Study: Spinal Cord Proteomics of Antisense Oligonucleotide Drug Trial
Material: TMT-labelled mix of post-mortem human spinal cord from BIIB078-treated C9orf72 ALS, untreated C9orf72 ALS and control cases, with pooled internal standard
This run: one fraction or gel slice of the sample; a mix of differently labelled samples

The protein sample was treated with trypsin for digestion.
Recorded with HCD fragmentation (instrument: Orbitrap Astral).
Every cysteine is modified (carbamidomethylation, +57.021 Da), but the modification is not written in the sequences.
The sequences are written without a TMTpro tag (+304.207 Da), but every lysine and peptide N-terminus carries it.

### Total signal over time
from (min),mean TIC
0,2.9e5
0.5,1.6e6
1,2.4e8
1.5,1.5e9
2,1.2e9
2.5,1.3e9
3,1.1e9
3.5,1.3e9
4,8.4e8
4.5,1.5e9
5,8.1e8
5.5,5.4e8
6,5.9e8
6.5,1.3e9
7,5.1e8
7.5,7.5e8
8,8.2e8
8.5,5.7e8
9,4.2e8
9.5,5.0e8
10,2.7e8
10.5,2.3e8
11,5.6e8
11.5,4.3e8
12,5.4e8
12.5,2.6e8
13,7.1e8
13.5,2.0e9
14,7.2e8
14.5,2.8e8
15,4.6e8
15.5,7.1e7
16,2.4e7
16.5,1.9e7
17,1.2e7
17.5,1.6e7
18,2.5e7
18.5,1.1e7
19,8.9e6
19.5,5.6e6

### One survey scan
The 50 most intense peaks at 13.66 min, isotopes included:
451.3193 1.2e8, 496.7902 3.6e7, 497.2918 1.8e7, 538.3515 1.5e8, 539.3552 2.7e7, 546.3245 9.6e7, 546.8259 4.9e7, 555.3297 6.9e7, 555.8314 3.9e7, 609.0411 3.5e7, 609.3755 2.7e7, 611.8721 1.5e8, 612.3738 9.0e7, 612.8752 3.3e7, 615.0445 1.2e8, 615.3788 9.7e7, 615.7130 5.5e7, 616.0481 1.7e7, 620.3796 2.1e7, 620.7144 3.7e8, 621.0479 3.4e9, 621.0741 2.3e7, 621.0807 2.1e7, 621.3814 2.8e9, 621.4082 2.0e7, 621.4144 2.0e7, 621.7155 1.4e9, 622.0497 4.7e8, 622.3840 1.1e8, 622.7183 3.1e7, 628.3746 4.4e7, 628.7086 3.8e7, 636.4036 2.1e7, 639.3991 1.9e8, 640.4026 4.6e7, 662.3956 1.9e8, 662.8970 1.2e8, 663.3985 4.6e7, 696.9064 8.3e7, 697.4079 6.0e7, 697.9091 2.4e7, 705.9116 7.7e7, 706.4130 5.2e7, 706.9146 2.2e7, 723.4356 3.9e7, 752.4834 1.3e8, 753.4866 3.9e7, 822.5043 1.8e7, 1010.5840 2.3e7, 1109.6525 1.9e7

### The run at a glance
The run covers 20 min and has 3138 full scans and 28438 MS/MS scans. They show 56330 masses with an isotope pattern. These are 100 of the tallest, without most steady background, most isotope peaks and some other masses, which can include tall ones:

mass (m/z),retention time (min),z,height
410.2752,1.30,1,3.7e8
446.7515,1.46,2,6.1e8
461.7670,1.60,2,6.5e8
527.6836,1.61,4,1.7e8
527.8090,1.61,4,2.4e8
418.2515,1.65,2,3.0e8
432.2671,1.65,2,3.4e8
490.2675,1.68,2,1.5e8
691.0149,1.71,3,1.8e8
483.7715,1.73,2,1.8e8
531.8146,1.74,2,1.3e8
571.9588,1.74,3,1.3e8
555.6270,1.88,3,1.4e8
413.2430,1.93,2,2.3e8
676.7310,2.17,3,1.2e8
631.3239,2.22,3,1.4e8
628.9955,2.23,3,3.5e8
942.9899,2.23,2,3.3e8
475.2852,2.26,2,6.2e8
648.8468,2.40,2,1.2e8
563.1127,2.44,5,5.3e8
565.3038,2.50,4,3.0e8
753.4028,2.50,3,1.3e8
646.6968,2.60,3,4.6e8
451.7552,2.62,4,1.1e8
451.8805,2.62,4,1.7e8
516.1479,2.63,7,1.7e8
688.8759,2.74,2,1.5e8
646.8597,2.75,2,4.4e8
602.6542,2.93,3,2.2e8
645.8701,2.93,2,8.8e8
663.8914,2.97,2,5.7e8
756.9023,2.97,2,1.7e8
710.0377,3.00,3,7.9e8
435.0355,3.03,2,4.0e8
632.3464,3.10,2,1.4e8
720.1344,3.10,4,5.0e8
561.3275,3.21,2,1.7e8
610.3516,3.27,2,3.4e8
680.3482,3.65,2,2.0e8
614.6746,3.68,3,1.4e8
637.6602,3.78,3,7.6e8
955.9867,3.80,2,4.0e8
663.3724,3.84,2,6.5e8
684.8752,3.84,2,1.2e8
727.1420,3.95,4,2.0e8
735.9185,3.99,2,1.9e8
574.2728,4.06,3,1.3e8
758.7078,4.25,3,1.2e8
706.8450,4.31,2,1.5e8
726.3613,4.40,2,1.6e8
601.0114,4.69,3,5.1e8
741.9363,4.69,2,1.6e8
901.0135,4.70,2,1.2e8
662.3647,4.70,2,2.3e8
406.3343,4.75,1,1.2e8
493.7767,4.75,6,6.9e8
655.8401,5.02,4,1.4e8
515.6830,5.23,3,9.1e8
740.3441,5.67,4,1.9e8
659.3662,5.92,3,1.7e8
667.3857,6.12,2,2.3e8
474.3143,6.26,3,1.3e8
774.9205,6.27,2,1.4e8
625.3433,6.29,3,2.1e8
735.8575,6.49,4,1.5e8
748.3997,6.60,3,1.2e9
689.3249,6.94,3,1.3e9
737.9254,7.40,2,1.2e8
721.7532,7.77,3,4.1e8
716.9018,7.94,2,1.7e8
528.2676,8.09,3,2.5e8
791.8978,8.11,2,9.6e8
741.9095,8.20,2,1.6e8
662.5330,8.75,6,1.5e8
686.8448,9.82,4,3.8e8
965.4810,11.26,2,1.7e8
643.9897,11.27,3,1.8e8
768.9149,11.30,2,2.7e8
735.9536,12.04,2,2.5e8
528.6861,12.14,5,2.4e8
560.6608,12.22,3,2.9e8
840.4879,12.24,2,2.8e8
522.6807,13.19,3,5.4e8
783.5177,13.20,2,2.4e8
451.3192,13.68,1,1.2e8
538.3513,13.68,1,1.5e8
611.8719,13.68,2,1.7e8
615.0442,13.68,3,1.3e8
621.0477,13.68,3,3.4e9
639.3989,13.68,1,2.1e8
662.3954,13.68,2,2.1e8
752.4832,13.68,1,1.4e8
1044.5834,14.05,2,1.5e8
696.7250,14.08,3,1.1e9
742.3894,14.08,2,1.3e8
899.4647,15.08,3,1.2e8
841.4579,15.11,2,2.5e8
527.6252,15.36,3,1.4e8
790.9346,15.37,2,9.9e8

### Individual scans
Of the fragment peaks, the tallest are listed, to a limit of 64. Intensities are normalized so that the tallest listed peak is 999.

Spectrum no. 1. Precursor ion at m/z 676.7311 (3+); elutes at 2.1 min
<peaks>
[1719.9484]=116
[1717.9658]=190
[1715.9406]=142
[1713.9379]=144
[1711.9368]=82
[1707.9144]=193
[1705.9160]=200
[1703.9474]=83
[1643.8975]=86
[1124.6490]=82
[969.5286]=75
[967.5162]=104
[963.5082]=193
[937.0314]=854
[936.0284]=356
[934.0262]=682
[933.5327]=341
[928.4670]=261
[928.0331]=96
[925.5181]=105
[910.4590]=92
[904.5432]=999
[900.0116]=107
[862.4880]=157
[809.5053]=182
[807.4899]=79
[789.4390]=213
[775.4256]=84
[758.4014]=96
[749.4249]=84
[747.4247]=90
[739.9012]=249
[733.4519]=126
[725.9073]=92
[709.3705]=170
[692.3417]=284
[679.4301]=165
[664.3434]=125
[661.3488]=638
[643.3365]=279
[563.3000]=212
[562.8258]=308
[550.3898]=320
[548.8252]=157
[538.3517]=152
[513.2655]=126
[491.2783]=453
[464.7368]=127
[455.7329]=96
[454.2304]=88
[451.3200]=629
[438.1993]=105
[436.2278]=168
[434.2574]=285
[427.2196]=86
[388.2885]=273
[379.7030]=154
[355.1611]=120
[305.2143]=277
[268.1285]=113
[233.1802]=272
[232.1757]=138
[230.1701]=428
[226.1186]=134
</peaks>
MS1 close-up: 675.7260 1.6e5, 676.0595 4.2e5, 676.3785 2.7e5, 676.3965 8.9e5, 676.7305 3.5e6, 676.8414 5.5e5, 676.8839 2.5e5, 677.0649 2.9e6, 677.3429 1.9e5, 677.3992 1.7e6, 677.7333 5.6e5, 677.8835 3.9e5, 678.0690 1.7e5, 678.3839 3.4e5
Annotated peaks: 305.2143 is intact tag; 355.1611 is int PQE; 434.2574 is b1; 451.3200 is y1; 454.2304 is int PQEV; 550.3898 is y2; 562.8258 is b4++; 563.3000 is b2; 664.3434 is a3; 679.4301 is y3; 692.3417 is b3; 733.4519 is y7++; 739.9012 is b7++; 789.4390 is b8++; 807.4899 is y4; 904.5432 is y5; 1124.6490 is b4
Rank 1: EEEKPQEVK
Confidence: 99%

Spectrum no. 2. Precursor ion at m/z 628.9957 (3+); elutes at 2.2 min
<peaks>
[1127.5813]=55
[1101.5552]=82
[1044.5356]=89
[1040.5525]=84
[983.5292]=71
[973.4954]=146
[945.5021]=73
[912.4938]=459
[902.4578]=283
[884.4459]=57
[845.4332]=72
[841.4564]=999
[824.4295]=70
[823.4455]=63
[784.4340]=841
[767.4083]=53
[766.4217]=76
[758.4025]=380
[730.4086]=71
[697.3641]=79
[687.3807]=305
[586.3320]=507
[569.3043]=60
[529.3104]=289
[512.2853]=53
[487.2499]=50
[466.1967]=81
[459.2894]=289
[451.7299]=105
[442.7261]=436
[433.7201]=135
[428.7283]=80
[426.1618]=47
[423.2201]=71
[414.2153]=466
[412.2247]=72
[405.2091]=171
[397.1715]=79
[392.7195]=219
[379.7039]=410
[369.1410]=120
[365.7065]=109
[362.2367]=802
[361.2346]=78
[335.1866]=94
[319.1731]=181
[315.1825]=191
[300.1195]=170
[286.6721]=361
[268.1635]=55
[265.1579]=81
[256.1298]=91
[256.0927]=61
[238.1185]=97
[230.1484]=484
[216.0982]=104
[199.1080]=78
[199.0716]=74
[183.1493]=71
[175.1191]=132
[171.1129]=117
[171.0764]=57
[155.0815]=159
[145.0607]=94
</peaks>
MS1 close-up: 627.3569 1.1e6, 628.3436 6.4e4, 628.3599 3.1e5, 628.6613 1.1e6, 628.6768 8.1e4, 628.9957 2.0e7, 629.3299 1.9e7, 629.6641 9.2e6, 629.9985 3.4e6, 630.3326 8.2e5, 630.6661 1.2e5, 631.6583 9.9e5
Annotated peaks: 145.0607 is int SG; 155.0815 is int GP; 171.0764 is int P(ox)G; 171.1129 is int IG; 175.1191 is y1; 199.1080 is int PT; 216.0982 is int SGA; 238.1185 is int GPT-H2O; 256.1298 is int GPT; 265.1579 is y5++; 300.1195 is int P(ox)GE; 319.1731 is y3; 335.1866 is y7-H2O++; 362.2367 is b1; 392.7195 is y8++; 397.1715 is int PP(ox)GE; 412.2247 is y9-H2O++; 459.2894 is b2; 512.2853 is y5-NH3; 529.3104 is y5; 569.3043 is y6-NH3; 586.3320 is y6; 687.3807 is y7; 730.4086 is a5; 758.4025 is b5; 766.4217 is y8-H2O; 767.4083 is y8-NH3; 784.4340 is y8; 823.4455 is y9-H2O; 824.4295 is y9-NH3; 841.4564 is y9; 845.4332 is b6; 884.4459 is b7-H2O; 902.4578 is b7; 912.4938 is y10; 945.5021 is a8; 973.4954 is b8; 983.5292 is y11; 1040.5525 is y12; 1044.5356 is b9; 1101.5552 is b10; 1127.5813 is y13
Rank 1: GPP(ox)GESGAAGPTGPIGSR
Confidence: 75%

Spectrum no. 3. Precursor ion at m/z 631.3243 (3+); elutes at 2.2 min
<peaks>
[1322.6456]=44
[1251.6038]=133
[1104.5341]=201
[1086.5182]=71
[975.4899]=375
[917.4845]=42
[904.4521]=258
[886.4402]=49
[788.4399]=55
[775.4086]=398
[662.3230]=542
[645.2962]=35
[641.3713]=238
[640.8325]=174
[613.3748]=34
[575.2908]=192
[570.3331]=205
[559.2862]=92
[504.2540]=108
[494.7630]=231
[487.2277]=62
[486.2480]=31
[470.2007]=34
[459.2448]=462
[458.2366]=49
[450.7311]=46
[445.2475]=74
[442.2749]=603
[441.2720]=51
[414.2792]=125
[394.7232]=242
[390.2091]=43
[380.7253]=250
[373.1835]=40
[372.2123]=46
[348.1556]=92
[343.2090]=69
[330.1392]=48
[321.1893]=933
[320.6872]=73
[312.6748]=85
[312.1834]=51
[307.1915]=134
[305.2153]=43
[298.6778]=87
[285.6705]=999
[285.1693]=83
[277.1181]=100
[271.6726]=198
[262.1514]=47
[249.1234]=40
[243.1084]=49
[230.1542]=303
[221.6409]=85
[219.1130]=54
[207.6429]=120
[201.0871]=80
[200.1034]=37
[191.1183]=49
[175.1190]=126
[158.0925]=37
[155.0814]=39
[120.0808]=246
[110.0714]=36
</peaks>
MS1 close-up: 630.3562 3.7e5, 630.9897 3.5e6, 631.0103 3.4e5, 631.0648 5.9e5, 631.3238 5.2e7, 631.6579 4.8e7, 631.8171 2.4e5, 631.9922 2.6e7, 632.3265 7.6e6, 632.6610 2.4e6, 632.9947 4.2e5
Annotated peaks: 110.0714 is imm(H); 120.0808 is imm(F); 158.0925 is y1-NH3; 175.1190 is y1; 191.1183 is int AF-CO; 200.1034 is int QA; 201.0871 is int EA; 219.1130 is int AF; 221.6409 is b1++; 243.1084 is int NQ; 249.1234 is int FE-CO; 262.1514 is y2; 277.1181 is int FE; 285.6705 is b2++; 305.2153 is intact tag; 312.1834 is b3-H2O++; 312.6748 is b3-NH3++; 321.1893 is b3++; 330.1392 is int NQS; 348.1556 is int AFE; 373.1835 is y3-NH3; 390.2091 is y3; 394.7232 is b4++; 414.2792 is a1; 442.2749 is b1; 450.7311 is b5-NH3++; 459.2448 is b5++; 486.2480 is y4-H2O; 487.2277 is y4-NH3; 494.7630 is b6++; 504.2540 is y4; 559.2862 is b7++; 570.3331 is b2; 575.2908 is y5; 613.3748 is a3; 641.3713 is b3; 645.2962 is y6-NH3; 662.3230 is y6; 775.4086 is y7; 788.4399 is b4; 886.4402 is y8-H2O; 904.4521 is y8; 917.4845 is b5; 975.4899 is y9; 1086.5182 is y10-H2O; 1104.5341 is y10; 1251.6038 is y11; 1322.6456 is y12
Rank 1: HQAFEAELSANQSR
Confidence: 99%

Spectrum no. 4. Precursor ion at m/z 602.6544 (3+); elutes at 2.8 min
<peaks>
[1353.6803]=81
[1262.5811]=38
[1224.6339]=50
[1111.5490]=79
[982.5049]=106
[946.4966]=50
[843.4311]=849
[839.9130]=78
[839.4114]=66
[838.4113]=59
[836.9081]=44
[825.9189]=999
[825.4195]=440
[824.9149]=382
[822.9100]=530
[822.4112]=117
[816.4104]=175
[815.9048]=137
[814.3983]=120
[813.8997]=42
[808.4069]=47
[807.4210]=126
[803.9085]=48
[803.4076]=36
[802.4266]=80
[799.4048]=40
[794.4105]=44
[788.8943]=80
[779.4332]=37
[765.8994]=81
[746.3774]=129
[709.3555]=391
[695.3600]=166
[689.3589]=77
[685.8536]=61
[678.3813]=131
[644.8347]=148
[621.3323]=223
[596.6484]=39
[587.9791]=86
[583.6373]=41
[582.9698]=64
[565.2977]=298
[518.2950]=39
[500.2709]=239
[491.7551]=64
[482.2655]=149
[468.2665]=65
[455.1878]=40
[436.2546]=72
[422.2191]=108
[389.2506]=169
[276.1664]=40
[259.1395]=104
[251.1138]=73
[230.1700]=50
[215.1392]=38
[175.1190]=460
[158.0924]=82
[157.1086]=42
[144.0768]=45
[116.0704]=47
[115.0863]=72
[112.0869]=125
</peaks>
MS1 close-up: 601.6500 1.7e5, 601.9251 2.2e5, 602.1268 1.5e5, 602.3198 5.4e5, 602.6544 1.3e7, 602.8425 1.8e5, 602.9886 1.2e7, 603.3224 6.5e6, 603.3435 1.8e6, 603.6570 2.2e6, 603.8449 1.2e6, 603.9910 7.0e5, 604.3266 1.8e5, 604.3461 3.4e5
Annotated peaks: 112.0869 is imm(R-NH3); 157.1086 is y1-H2O; 158.0924 is y1-NH3; 175.1190 is y1; 215.1392 is int IT; 259.1395 is y2-NH3; 276.1664 is y2; 389.2506 is y3; 422.2191 is y8++; 436.2546 is b1; 455.1878 is int PGGNE; 482.2655 is b5++; 491.7551 is y9-NH3++; 500.2709 is y9++; 518.2950 is y4; 565.2977 is b2; 596.6484 is parent-H2O+++; 621.3323 is y11++; 644.8347 is b9++; 678.3813 is b3; 685.8536 is y12++; 689.3589 is y6; 709.3555 is b10++; 746.3774 is y7; 765.8994 is b11++; 779.4332 is a4; 807.4210 is b4; 825.4195 is y8-H2O; 843.4311 is y8; 946.4966 is b5-NH3; 982.5049 is y9-NH3; 1111.5490 is y10-NH3; 1224.6339 is y11-NH3; 1353.6803 is y12-NH3
Rank 1: MELERPGGNEITR
Confidence: 99%

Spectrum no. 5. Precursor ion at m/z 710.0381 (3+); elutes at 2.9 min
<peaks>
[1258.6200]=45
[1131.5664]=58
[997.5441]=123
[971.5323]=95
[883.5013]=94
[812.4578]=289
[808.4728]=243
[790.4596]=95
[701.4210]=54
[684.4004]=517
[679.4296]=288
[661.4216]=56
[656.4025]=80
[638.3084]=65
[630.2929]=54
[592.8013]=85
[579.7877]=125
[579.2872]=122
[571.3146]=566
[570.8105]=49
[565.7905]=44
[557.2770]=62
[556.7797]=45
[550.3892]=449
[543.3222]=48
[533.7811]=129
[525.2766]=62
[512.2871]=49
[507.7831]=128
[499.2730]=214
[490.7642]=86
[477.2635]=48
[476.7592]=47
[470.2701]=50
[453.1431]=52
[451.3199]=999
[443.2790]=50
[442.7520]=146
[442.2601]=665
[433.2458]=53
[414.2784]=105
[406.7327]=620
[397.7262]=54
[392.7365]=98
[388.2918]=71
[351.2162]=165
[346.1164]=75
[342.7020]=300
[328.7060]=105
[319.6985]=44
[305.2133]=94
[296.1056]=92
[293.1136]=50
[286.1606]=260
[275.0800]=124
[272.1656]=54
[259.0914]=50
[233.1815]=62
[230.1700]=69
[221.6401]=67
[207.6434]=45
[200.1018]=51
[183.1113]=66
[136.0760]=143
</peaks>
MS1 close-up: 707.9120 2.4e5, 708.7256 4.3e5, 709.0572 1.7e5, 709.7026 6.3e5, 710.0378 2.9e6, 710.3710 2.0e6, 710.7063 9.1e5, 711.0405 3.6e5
Annotated peaks: 136.0760 is imm(Y); 200.1018 is int QA; 221.6401 is b1++; 259.0914 is int EE; 275.0800 is int NC; 286.1606 is b2++; 293.1136 is int YE; 305.2133 is intact tag; 342.7020 is b3++; 346.1164 is int ANC; 397.7262 is b4-H2O++; 406.7327 is b4++; 414.2784 is a1; 433.2458 is b5-H2O++; 451.3199 is y1; 453.1431 is int CYE; 477.2635 is y5-H2O++; 490.7642 is b6-NH3++; 499.2730 is b6++; 543.3222 is a2; 550.3892 is y2; 557.2770 is y6-H2O++; 571.3146 is b2; 579.2872 is b7++; 579.7877 is b7++ isotope; 656.4025 is a3; 661.4216 is y3-H2O; 679.4296 is y3; 684.4004 is b3; 790.4596 is y4-H2O; 808.4728 is y4; 812.4578 is b4; 883.5013 is b5; 971.5323 is y5; 997.5441 is b6; 1131.5664 is y6
Rank 1: HELQANCYEEVK
Confidence: 99%

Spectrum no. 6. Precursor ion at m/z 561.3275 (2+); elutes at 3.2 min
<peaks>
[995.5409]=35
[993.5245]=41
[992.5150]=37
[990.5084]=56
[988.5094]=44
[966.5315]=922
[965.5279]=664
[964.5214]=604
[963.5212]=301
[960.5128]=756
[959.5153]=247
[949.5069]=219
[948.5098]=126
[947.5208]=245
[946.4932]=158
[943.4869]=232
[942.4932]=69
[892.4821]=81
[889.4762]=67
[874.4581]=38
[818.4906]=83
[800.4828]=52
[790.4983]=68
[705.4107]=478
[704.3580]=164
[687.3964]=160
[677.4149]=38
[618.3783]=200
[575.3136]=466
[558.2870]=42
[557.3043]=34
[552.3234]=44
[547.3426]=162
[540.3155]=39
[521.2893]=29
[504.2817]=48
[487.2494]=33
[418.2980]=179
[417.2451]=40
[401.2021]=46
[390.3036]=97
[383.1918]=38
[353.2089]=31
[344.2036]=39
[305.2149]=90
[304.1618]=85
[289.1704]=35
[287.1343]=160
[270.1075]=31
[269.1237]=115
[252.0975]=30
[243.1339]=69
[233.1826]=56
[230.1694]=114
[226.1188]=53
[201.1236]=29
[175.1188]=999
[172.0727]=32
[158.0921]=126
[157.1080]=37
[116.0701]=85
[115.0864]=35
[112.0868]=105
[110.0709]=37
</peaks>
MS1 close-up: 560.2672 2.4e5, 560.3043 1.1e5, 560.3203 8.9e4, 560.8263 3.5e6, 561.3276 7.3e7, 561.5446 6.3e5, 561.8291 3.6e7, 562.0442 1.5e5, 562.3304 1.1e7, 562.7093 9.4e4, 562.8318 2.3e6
Annotated peaks: 112.0868 is imm(R-NH3); 157.1080 is y1-H2O; 158.0921 is y1-NH3; 175.1188 is y1; 287.1343 is y2-NH3; 304.1618 is y2; 305.2149 is intact tag; 390.3036 is a1; 401.2021 is int EASI; 417.2451 is y3; 418.2980 is b1; 487.2494 is y4-NH3; 504.2817 is y4; 547.3426 is b2; 552.3234 is parent-H2O++; 557.3043 is y5-H2O; 558.2870 is y5-NH3; 575.3136 is y5; 618.3783 is b3; 677.4149 is a4; 687.3964 is b4-H2O; 704.3580 is y6; 705.4107 is b4; 790.4983 is a5; 800.4828 is b5-H2O; 818.4906 is b5
Rank 1: LEASIER
Confidence: 80%
Other candidates: IEASLER (20%)
Leucine and isoleucine cannot be told apart here.

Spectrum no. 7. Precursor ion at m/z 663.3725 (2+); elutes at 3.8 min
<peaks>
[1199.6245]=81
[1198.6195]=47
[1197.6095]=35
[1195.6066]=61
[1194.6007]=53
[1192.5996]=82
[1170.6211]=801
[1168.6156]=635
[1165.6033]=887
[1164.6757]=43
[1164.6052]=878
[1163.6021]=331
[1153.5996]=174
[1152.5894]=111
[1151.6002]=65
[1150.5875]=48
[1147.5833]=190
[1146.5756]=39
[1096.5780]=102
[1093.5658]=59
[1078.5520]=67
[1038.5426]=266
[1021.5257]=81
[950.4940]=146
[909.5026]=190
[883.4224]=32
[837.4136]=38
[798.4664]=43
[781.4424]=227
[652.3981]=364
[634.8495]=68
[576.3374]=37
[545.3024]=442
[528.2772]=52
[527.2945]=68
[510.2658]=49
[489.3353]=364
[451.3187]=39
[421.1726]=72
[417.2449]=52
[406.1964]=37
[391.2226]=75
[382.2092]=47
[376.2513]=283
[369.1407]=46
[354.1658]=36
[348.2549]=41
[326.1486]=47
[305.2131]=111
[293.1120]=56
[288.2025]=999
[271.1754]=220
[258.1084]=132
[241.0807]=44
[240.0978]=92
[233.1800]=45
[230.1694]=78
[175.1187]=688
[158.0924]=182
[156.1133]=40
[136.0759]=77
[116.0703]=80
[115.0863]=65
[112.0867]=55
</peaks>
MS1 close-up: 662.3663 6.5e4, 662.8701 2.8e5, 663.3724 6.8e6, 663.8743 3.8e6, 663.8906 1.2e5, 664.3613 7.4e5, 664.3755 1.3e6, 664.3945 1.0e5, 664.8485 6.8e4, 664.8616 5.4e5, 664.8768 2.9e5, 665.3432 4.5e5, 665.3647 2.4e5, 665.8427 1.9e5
Annotated peaks: 112.0867 is imm(R-NH3); 136.0759 is imm(Y); 158.0924 is y1-NH3; 175.1187 is y1; 240.0978 is int EQ-H2O; 258.1084 is int EQ; 271.1754 is y2-NH3; 288.2025 is y2; 293.1120 is int YE; 305.2131 is intact tag; 348.2549 is a1; 376.2513 is b1; 406.1964 is int LYE; 417.2449 is y3; 421.1726 is int YEQ; 489.3353 is b2; 527.2945 is y4-H2O; 528.2772 is y4-NH3; 545.3024 is y4; 652.3981 is b3; 781.4424 is b4; 837.4136 is y6; 909.5026 is b5; 950.4940 is y7; 1038.5426 is b6
Rank 1: ALYEQEIR
Confidence: 99%

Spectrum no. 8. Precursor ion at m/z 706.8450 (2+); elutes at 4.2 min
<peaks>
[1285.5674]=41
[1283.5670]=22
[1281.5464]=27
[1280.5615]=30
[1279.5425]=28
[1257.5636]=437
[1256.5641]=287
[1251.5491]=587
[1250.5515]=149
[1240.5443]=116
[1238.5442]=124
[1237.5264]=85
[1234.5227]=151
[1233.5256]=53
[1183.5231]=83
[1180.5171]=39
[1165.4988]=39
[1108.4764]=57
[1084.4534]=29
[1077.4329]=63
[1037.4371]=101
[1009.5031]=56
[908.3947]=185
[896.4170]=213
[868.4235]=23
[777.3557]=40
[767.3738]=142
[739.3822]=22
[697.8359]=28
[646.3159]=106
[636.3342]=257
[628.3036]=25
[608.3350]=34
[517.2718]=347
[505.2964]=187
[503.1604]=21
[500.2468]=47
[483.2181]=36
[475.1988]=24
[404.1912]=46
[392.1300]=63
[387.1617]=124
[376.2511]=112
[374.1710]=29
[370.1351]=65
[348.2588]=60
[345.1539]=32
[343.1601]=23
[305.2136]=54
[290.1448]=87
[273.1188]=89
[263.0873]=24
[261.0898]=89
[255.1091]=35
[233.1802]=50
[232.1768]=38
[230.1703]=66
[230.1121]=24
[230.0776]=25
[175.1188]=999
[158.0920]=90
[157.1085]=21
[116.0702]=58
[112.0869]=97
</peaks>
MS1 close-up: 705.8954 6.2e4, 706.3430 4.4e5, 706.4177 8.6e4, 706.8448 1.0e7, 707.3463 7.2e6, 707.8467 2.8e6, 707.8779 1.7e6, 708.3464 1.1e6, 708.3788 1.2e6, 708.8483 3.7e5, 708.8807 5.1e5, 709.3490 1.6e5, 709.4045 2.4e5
Annotated peaks: 112.0869 is imm(R-NH3); 157.1085 is y1-H2O; 158.0920 is y1-NH3; 175.1188 is y1; 230.0776 is int ND; 261.0898 is int EM; 263.0873 is int MM; 273.1188 is y2-NH3; 290.1448 is y2; 305.2136 is intact tag; 343.1601 is int LND; 348.2588 is a1; 374.1710 is int MEL; 376.2511 is b1; 387.1617 is y3-NH3; 392.1300 is int EMM; 404.1912 is y3; 500.2468 is y4-NH3; 505.2964 is b2; 517.2718 is y4; 608.3350 is a3; 628.3036 is y5-H2O; 636.3342 is b3; 646.3159 is y5; 697.8359 is parent-H2O++; 739.3822 is a4; 767.3738 is b4; 777.3557 is y6; 868.4235 is a5; 896.4170 is b5; 908.3947 is y7; 1009.5031 is b6; 1037.4371 is y8
Rank 1: AEMMELNDR
Confidence: 99%

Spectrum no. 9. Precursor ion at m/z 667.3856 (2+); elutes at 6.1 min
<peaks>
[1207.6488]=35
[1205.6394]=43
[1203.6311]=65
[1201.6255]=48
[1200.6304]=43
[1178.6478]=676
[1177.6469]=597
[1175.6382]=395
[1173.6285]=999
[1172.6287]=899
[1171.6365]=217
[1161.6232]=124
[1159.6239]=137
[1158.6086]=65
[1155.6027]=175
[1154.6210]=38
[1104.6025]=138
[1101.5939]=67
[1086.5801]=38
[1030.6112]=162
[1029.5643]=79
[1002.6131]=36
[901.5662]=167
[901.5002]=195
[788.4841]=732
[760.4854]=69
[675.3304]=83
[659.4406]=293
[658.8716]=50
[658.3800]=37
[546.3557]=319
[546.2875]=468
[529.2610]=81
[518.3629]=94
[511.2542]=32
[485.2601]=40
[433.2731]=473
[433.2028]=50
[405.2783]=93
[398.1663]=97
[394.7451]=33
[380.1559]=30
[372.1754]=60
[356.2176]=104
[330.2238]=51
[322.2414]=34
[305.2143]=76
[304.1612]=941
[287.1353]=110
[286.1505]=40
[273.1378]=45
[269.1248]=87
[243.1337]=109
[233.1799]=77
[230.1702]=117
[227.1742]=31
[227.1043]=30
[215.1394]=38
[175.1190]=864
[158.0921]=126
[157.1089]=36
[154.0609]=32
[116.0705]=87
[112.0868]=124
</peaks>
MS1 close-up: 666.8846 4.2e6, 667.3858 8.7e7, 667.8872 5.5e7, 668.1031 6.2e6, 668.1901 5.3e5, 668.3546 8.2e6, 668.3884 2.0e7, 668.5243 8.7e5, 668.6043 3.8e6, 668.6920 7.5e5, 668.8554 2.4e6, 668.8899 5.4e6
Annotated peaks: 112.0868 is imm(R-NH3); 157.1089 is y1-H2O; 158.0921 is y1-NH3; 175.1190 is y1; 215.1394 is int LE-CO; 227.1742 is int IL; 243.1337 is int LE; 286.1505 is y2-H2O; 287.1353 is y2-NH3; 304.1612 is y2; 305.2143 is intact tag; 356.2176 is int ILE; 372.1754 is int ELE; 405.2783 is a1; 433.2028 is y3; 433.2731 is b1; 485.2601 is int LELE; 518.3629 is a2; 529.2610 is y4-NH3; 546.2875 is y4; 546.3557 is b2; 658.3800 is parent-H2O++; 658.8716 is parent-NH3++; 659.4406 is b3; 675.3304 is y5; 760.4854 is a4; 788.4841 is b4; 901.5002 is y7; 901.5662 is b5; 1002.6131 is a6; 1030.6112 is b6
Rank 1: QILELEER
Confidence: 99%

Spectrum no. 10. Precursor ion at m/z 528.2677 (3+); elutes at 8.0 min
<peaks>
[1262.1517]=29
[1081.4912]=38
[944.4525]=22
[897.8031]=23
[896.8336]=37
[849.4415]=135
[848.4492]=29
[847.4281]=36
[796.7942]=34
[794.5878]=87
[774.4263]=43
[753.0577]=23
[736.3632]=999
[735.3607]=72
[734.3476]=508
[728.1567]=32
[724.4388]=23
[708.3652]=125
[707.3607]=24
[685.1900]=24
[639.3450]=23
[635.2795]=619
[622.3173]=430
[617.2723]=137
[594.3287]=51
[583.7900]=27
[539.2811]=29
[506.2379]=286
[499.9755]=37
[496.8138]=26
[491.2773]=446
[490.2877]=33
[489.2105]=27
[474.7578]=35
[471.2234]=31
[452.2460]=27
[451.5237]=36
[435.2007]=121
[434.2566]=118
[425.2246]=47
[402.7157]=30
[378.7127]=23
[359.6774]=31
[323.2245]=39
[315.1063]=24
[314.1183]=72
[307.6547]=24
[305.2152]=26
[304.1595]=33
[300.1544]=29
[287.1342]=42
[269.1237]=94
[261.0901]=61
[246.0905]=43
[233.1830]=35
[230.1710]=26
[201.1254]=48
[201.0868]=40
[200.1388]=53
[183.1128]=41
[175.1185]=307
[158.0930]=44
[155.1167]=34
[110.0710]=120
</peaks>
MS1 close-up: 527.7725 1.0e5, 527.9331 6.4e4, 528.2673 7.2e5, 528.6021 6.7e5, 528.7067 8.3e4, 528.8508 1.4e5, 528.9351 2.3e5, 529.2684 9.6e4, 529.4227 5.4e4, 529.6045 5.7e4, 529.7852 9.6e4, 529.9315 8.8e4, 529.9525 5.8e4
Annotated peaks: 158.0930 is y1-NH3; 175.1185 is y1; 201.0868 is int EA; 246.0905 is int MN; 261.0901 is int ME; 287.1342 is y2-NH3; 300.1544 is int VEA; 304.1595 is y2; 305.2152 is intact tag; 434.2566 is b1; 435.2007 is y3; 489.2105 is y4-NH3; 491.2773 is b2; 506.2379 is y4; 617.2723 is y5-H2O; 622.3173 is b3; 635.2795 is y5; 708.3652 is a4; 734.3476 is y6; 736.3632 is b4; 847.4281 is y7; 849.4415 is b5; 944.4525 is y8-NH3
Rank 1: EGMNIVEAMER
Confidence: 99%

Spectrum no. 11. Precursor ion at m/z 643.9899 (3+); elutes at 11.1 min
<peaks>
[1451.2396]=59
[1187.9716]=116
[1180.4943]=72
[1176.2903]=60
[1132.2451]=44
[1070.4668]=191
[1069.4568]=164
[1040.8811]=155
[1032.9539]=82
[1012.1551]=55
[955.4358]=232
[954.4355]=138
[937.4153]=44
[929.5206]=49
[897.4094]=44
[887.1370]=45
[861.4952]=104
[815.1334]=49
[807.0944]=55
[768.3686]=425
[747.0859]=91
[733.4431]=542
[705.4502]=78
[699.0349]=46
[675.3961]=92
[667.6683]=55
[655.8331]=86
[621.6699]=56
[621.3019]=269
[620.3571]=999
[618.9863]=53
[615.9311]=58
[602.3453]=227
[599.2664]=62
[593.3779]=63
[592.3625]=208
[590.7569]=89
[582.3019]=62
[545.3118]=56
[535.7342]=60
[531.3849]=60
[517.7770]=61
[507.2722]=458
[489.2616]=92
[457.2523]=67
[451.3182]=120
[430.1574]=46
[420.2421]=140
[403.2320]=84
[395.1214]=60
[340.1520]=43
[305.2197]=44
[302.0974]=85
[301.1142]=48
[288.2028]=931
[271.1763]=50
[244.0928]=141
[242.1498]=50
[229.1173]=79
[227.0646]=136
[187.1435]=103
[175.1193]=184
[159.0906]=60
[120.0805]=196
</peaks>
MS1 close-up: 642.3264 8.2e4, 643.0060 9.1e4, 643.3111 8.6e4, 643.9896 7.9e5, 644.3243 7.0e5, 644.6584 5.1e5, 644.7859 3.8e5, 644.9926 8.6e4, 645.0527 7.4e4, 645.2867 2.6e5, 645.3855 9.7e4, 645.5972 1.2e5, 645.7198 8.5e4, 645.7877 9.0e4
Annotated peaks: 120.0805 is imm(F); 175.1193 is y1; 229.1173 is int DL; 242.1498 is int LQ; 244.0928 is int QD; 271.1763 is y2-NH3; 288.2028 is y2; 301.1142 is int QDG; 302.0974 is int DGE; 403.2320 is y3; 420.2421 is b1; 430.1574 is int QDGE; 489.2616 is b2-H2O; 507.2722 is b2; 590.7569 is y10-NH3++; 592.3625 is a3; 599.2664 is y10++; 602.3453 is b3-H2O; 620.3571 is b3; 621.3019 is y5; 705.4502 is a4; 733.4431 is b4; 768.3686 is y6; 861.4952 is b5; 897.4094 is y7; 937.4153 is y8-NH3; 954.4355 is y8; 1069.4568 is y9; 1070.4668 is y9 isotope; 1180.4943 is y10-NH3
Rank 1: DSLLQDGEFSMDLR
Confidence: 99%

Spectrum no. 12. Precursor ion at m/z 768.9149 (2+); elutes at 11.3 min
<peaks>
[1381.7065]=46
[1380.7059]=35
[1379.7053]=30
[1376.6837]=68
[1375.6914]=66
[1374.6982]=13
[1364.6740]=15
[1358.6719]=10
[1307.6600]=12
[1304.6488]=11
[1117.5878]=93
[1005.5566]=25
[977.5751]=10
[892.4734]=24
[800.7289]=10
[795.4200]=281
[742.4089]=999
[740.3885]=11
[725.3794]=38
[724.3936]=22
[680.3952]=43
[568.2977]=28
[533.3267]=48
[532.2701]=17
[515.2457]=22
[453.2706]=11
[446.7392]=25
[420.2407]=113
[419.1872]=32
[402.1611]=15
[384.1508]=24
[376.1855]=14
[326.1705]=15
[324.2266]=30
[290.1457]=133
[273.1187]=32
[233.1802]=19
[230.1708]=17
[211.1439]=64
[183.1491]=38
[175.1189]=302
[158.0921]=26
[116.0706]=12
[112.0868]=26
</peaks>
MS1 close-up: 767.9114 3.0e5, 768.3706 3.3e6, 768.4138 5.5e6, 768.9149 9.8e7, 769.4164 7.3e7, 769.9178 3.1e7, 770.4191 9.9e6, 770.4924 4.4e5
Annotated peaks: 112.0868 is imm(R-NH3); 158.0921 is y1-NH3; 175.1189 is y1; 183.1491 is int PI-CO; 211.1439 is int PI; 273.1187 is y2-NH3; 290.1457 is y2; 324.2266 is int PII; 326.1705 is int DPI; 376.1855 is int LFD; 402.1611 is y3-NH3; 419.1872 is y3; 420.2407 is b1; 453.2706 is int PIIE; 515.2457 is y4-NH3; 532.2701 is y4; 533.3267 is b2; 568.2977 is int PIIED; 680.3952 is b3; 724.3936 is y6-H2O; 725.3794 is y6-NH3; 742.4089 is y6; 795.4200 is b4; 892.4734 is b5; 1005.5566 is b6; 1117.5878 is y9
Rank 1: DLFDPIIEDR
Confidence: 99%

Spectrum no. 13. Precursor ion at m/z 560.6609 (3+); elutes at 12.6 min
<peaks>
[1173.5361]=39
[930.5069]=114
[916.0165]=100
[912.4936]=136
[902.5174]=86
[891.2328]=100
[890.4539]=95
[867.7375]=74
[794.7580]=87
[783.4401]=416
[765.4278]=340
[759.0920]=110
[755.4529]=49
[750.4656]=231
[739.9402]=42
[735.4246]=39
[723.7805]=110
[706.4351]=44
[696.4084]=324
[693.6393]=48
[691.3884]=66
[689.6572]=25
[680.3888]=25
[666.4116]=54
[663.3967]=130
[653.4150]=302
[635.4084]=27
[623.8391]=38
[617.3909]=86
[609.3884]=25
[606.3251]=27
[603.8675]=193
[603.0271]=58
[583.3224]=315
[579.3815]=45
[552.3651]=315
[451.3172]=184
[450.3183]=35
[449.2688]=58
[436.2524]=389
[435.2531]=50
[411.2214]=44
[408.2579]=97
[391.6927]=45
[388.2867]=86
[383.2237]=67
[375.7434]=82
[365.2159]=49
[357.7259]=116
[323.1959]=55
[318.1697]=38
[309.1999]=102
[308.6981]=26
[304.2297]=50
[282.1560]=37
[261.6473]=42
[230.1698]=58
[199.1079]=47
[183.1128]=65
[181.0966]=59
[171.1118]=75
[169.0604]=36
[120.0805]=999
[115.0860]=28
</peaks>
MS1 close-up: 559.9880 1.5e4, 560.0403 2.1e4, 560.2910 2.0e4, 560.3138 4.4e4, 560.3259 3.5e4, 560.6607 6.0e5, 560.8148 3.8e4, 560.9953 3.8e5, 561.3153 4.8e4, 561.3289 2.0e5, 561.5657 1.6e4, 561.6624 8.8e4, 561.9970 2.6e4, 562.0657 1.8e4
Annotated peaks: 120.0805 is imm(F); 171.1118 is int PT-CO; 181.0966 is int PT-H2O; 199.1079 is int PT; 375.7434 is y4++; 408.2579 is a1; 436.2524 is b1; 449.2688 is y5++; 451.3172 is y1; 552.3651 is y2; 583.3224 is b2; 635.4084 is y3-H2O; 653.4150 is y3; 696.4084 is b3; 750.4656 is y4; 765.4278 is b4-H2O; 783.4401 is b4; 902.5174 is a5; 912.4936 is b5-H2O; 930.5069 is b5
Rank 1: MFLSFPTTK
Confidence: 99%

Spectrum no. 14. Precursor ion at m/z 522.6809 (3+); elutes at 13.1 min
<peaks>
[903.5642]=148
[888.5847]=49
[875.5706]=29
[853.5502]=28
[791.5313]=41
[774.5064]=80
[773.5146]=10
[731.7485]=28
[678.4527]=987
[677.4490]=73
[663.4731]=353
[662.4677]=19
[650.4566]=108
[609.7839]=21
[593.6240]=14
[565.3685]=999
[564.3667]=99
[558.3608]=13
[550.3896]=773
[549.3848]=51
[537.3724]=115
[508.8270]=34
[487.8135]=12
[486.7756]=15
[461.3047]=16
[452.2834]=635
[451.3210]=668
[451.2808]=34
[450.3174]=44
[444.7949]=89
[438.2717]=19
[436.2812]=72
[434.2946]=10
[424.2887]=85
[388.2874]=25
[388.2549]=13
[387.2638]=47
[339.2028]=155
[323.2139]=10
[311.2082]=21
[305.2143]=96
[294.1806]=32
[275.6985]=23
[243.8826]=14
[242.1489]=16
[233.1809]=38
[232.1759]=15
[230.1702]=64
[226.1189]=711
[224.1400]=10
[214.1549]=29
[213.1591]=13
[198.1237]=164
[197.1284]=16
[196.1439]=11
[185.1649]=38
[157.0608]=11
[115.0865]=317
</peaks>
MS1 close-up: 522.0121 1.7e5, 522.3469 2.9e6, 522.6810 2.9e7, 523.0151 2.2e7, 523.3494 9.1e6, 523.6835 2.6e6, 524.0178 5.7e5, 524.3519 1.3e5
Annotated peaks: 185.1649 is int IV-CO; 198.1237 is int PQ-CO; 213.1591 is int IV; 214.1549 is int QI-CO; 226.1189 is int PQ; 242.1489 is int QI; 275.6985 is y2++; 305.2143 is intact tag; 339.2028 is int IPQ; 424.2887 is a1; 434.2946 is y1-NH3; 436.2812 is y5-NH3++; 438.2717 is int PQIV; 444.7949 is y5++; 451.3210 is y1; 452.2834 is b1; 537.3724 is a2; 550.3896 is y2; 565.3685 is b2; 650.4566 is a3; 663.4731 is y3; 678.4527 is b3; 774.5064 is y4-NH3; 791.5313 is y4; 875.5706 is a5; 888.5847 is y5; 903.5642 is b5
Rank 1: FIIPQIVK
Confidence: 99%

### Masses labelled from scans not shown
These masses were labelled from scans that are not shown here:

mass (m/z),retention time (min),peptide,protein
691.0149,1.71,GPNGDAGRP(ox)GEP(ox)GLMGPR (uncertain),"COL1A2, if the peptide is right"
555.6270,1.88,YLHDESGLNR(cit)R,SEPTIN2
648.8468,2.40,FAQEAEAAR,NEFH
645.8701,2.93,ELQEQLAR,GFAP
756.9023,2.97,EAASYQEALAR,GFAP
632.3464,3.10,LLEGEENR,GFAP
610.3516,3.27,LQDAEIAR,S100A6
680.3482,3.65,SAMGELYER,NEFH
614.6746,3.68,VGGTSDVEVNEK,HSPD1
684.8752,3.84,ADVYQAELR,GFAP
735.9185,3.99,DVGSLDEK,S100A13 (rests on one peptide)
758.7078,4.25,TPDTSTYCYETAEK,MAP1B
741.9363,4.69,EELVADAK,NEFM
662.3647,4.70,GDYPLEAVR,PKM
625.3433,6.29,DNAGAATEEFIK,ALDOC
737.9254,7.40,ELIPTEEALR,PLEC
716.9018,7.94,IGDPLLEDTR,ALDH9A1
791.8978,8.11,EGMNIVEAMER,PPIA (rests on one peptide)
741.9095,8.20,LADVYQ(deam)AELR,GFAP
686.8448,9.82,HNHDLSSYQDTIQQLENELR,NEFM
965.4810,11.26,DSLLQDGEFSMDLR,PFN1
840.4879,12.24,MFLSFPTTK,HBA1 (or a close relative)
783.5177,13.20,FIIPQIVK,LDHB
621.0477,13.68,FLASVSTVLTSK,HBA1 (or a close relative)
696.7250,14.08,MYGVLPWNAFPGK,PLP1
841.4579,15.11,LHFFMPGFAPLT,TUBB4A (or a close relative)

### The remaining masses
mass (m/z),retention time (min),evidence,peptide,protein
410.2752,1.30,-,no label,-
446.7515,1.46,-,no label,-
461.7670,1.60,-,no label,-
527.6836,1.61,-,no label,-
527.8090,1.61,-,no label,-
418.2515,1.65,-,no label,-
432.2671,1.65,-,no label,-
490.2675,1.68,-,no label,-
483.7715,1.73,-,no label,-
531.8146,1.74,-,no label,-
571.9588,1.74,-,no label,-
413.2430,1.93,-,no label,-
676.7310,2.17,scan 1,EEEKPQEVK,NEFH
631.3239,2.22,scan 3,HQAFEAELSANQSR,SPTAN1
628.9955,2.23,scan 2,GPP(ox)GESGAAGPTGPIGSR (uncertain),"COL1A2, if the peptide is right"
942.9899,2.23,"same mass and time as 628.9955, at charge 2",GPP(ox)GESGAAGPTGPIGSR (uncertain),"COL1A2, if the peptide is right"
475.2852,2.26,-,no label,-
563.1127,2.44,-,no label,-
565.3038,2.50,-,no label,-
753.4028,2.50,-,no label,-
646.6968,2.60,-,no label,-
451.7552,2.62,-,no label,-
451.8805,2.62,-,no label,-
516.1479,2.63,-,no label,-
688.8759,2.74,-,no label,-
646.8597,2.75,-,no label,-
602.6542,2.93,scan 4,MELERPGGNEITR,FGA
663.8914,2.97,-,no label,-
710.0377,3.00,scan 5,HELQANCYEEVK,CFL1
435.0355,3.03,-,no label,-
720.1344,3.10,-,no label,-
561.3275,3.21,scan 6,LEASIER (I or L uncertain),GNG12 (or a close relative)
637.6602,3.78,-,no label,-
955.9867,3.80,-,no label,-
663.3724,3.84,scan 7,ALYEQEIR,NEFL
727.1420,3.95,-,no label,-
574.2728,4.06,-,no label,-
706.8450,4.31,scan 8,AEMMELNDR,GFAP
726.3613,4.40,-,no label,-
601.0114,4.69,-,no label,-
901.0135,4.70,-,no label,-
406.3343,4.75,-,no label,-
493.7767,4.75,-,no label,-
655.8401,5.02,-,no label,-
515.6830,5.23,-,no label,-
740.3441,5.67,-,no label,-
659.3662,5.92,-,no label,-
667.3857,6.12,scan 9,QILELEER,INA
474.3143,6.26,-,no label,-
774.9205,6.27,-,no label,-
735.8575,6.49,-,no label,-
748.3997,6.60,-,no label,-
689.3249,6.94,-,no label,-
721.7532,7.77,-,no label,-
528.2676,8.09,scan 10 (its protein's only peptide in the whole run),EGMNIVEAMER,PPIA (rests on one peptide)
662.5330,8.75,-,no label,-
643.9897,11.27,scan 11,DSLLQDGEFSMDLR,PFN1
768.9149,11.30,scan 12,DLFDPIIEDR,CKB
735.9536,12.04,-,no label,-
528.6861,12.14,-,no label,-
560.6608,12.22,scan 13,MFLSFPTTK,HBA1 (or a close relative)
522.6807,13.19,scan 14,FIIPQIVK,LDHB
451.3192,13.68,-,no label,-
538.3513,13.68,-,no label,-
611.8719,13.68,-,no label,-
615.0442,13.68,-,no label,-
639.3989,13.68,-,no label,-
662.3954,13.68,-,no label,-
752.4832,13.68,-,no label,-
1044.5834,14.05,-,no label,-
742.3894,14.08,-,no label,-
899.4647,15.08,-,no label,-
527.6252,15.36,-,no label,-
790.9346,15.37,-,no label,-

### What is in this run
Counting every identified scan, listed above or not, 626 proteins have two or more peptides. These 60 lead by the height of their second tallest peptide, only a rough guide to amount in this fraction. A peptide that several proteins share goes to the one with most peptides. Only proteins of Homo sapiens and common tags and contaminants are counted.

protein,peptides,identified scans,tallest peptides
"Hemoglobin subunit alpha (HBA1, P69905)",8,43,3.4e9 2.9e8 7.9e7
"Neurofilament heavy polypeptide (NEFH, P12036)",14,24,4.2e8 2.0e8 1.2e8
"Collagen alpha-2(I) chain (COL1A2, P08123)",8,13,3.5e8 1.8e8 1.5e7
"Glial fibrillary acidic protein (GFAP, P14136)",50,86,8.8e8 1.7e8 1.6e8
"Neurofilament medium polypeptide (NEFM, P07197)",22,36,3.8e8 1.6e8 2.7e7
"Spectrin alpha chain, non-erythrocytic 1 (SPTAN1, Q13813)",33,49,1.4e8 1.1e8 7.3e7
"Myelin proteolipid protein (PLP1, P60201)",10,45,1.1e9 1.1e8 3.8e7
"Plectin (PLEC, Q15149)",23,34,1.2e8 1.1e8 1.9e7
"60 kDa heat shock protein, mitochondrial (HSPD1, P10809)",4,8,1.4e8 9.8e7 8.4e6
"Neural cell adhesion molecule 1 (NCAM1, P13591)",7,14,9.3e7 8.3e7 4.2e7
"Profilin-1 (PFN1, P07737)",3,15,1.8e8 7.7e7 2.1e7
"Myelin basic protein (MBP, P02686)",8,14,9.6e7 5.1e7 1.5e7
"Microtubule-associated protein 1B (MAP1B, P46821)",21,26,1.2e8 4.9e7 9.0e6
"Myristoylated alanine-rich C-kinase substrate (MARCKS, P29966)",12,16,4.9e7 4.9e7 2.7e6
"Fructose-bisphosphate aldolase A (ALDOA, P04075)",4,8,5.1e8 4.7e7 5.3e6
"Hemoglobin subunit beta (HBB, P68871)",12,25,9.9e7 3.7e7 1.5e7
"Actin, cytoplasmic 2 (ACTG1, P63261)",11,15,1.5e8 3.3e7 1.6e7
"GTP-binding nuclear protein Ran (RAN, P62826)",2,3,4.5e7 2.9e7
"Prelamin-A/C (LMNA, P02545)",6,6,3.0e7 2.8e7 8.0e6
"Tubulin beta-4A chain (TUBB4A, P04350)",16,31,2.5e8 2.7e7 2.4e7
"Myelin-associated glycoprotein (MAG, P20916)",4,5,7.6e7 2.6e7 1.0e6
"Dynamin-1 (DNM1, Q05193)",2,4,2.7e7 2.6e7
"Cytoplasmic dynein 1 heavy chain 1 (DYNC1H1, Q14204)",11,17,2.8e7 2.4e7 3.3e6
"Laminin subunit beta-2 (LAMB2, P55268)",7,8,2.6e7 2.2e7 7.0e6
"Calmodulin-1 (CALM1, P0DP23)",3,7,1.6e8 2.2e7 0
"Albumin (ALB, P02768)",23,36,3.3e7 2.1e7 1.8e7
"Dynactin subunit 1 (DCTN1, Q14203)",5,9,4.2e7 2.1e7 6.5e5
"14-3-3 protein gamma (YWHAG, P61981)",7,11,2.9e7 2.0e7 8.8e6
"Microtubule-associated protein 6 (MAP6, Q96JE9)",7,11,3.9e7 2.0e7 8.8e6
"Aconitate hydratase, mitochondrial (ACO2, Q99798)",6,9,2.8e7 1.9e7 7.3e5
"14-3-3 protein theta (YWHAQ, P27348)",2,4,3.0e7 1.9e7
"Talin-1 (TLN1, Q9Y490)",5,6,2.3e7 1.8e7 1.2e6
"Vimentin (VIM, P08670)",16,26,3.9e7 1.7e7 1.4e7
"L-lactate dehydrogenase B chain (LDHB, P07195)",7,23,5.4e8 1.6e7 9.8e5
"Collagen alpha-1(I) chain (COL1A1, P02452)",5,9,1.1e8 1.6e7 9.2e6
"Myosin-9 (MYH9, P35579)",3,4,1.9e7 1.6e7 5.7e5
"Pyruvate kinase PKM (PKM, P14618)",13,18,2.3e8 1.5e7 1.4e7
"Sodium/potassium-transporting ATPase subunit alpha-3 (ATP1A3, P13637)",5,7,5.5e7 1.5e7 9.5e5
"Calreticulin (CALR, P27797)",3,6,7.8e7 1.5e7 4.1e5
"Carnitine O-acetyltransferase (CRAT, P43155)",2,4,1.7e7 1.5e7
"Neurofilament light polypeptide (NEFL, P07196)",17,22,6.5e8 1.4e7 8.1e6
"Neuronal-specific septin-3 (SEPTIN3, Q9UH03)",2,5,2.9e7 1.4e7
"Vesicle-associated membrane protein-associated protein A (VAPA, Q9P0L0)",2,3,5.9e7 1.4e7
"Stress-70 protein, mitochondrial (HSPA9, P38646)",4,9,4.0e7 1.2e7 3.7e6
"Cofilin-1 (CFL1, P23528)",5,8,7.9e8 1.2e7 3.8e6
"Complement C3 (C3, P01024)",4,4,1.8e7 1.2e7 3.3e5
"Spectrin beta chain, non-erythrocytic 1 (SPTBN1, Q01082)",14,22,1.8e7 1.1e7 8.8e6
"Laminin subunit gamma-1 (LAMC1, P11047)",6,10,2.1e7 1.1e7 9.8e5
"Fascin (FSCN1, Q16658)",4,5,4.1e7 1.1e7 7.1e6
"OCIA domain-containing protein 1 (OCIAD1, Q9NX40)",2,4,2.5e7 1.1e7
"Myelin protein P0 (MPZ, P25189)",2,2,1.2e7 1.1e7
"Rho-related GTP-binding protein RhoB (RHOB, P62745)",4,5,1.3e7 1.0e7 2.0e6
"BAG family molecular chaperone regulator 3 (BAG3, O95817)",3,4,1.0e7 1.0e7 1.4e6
"Nucleobindin-1 (NUCB1, Q02818)",2,4,1.7e7 1.0e7
"2',3'-cyclic-nucleotide 3'-phosphodiesterase (CNP, P09543)",5,8,1.1e7 9.9e6 8.7e6
"Glycogen phosphorylase, muscle form (PYGM, P11217)",2,2,1.6e7 9.9e6
"Tubulin alpha-1A chain (TUBA1A, Q71U36) (or a close relative)",9,11,4.3e7 9.7e6 9.3e6
"Heat shock 70 kDa protein 4L (HSPA4L, O95757)",4,8,3.0e7 9.6e6 3.1e6
"Annexin A6 (ANXA6, P08133)",10,16,5.8e7 9.2e6 3.2e6
"Adapter SH3BGRL (SH3BGRL, O75368)",3,4,4.4e7 9.2e6 3.1e6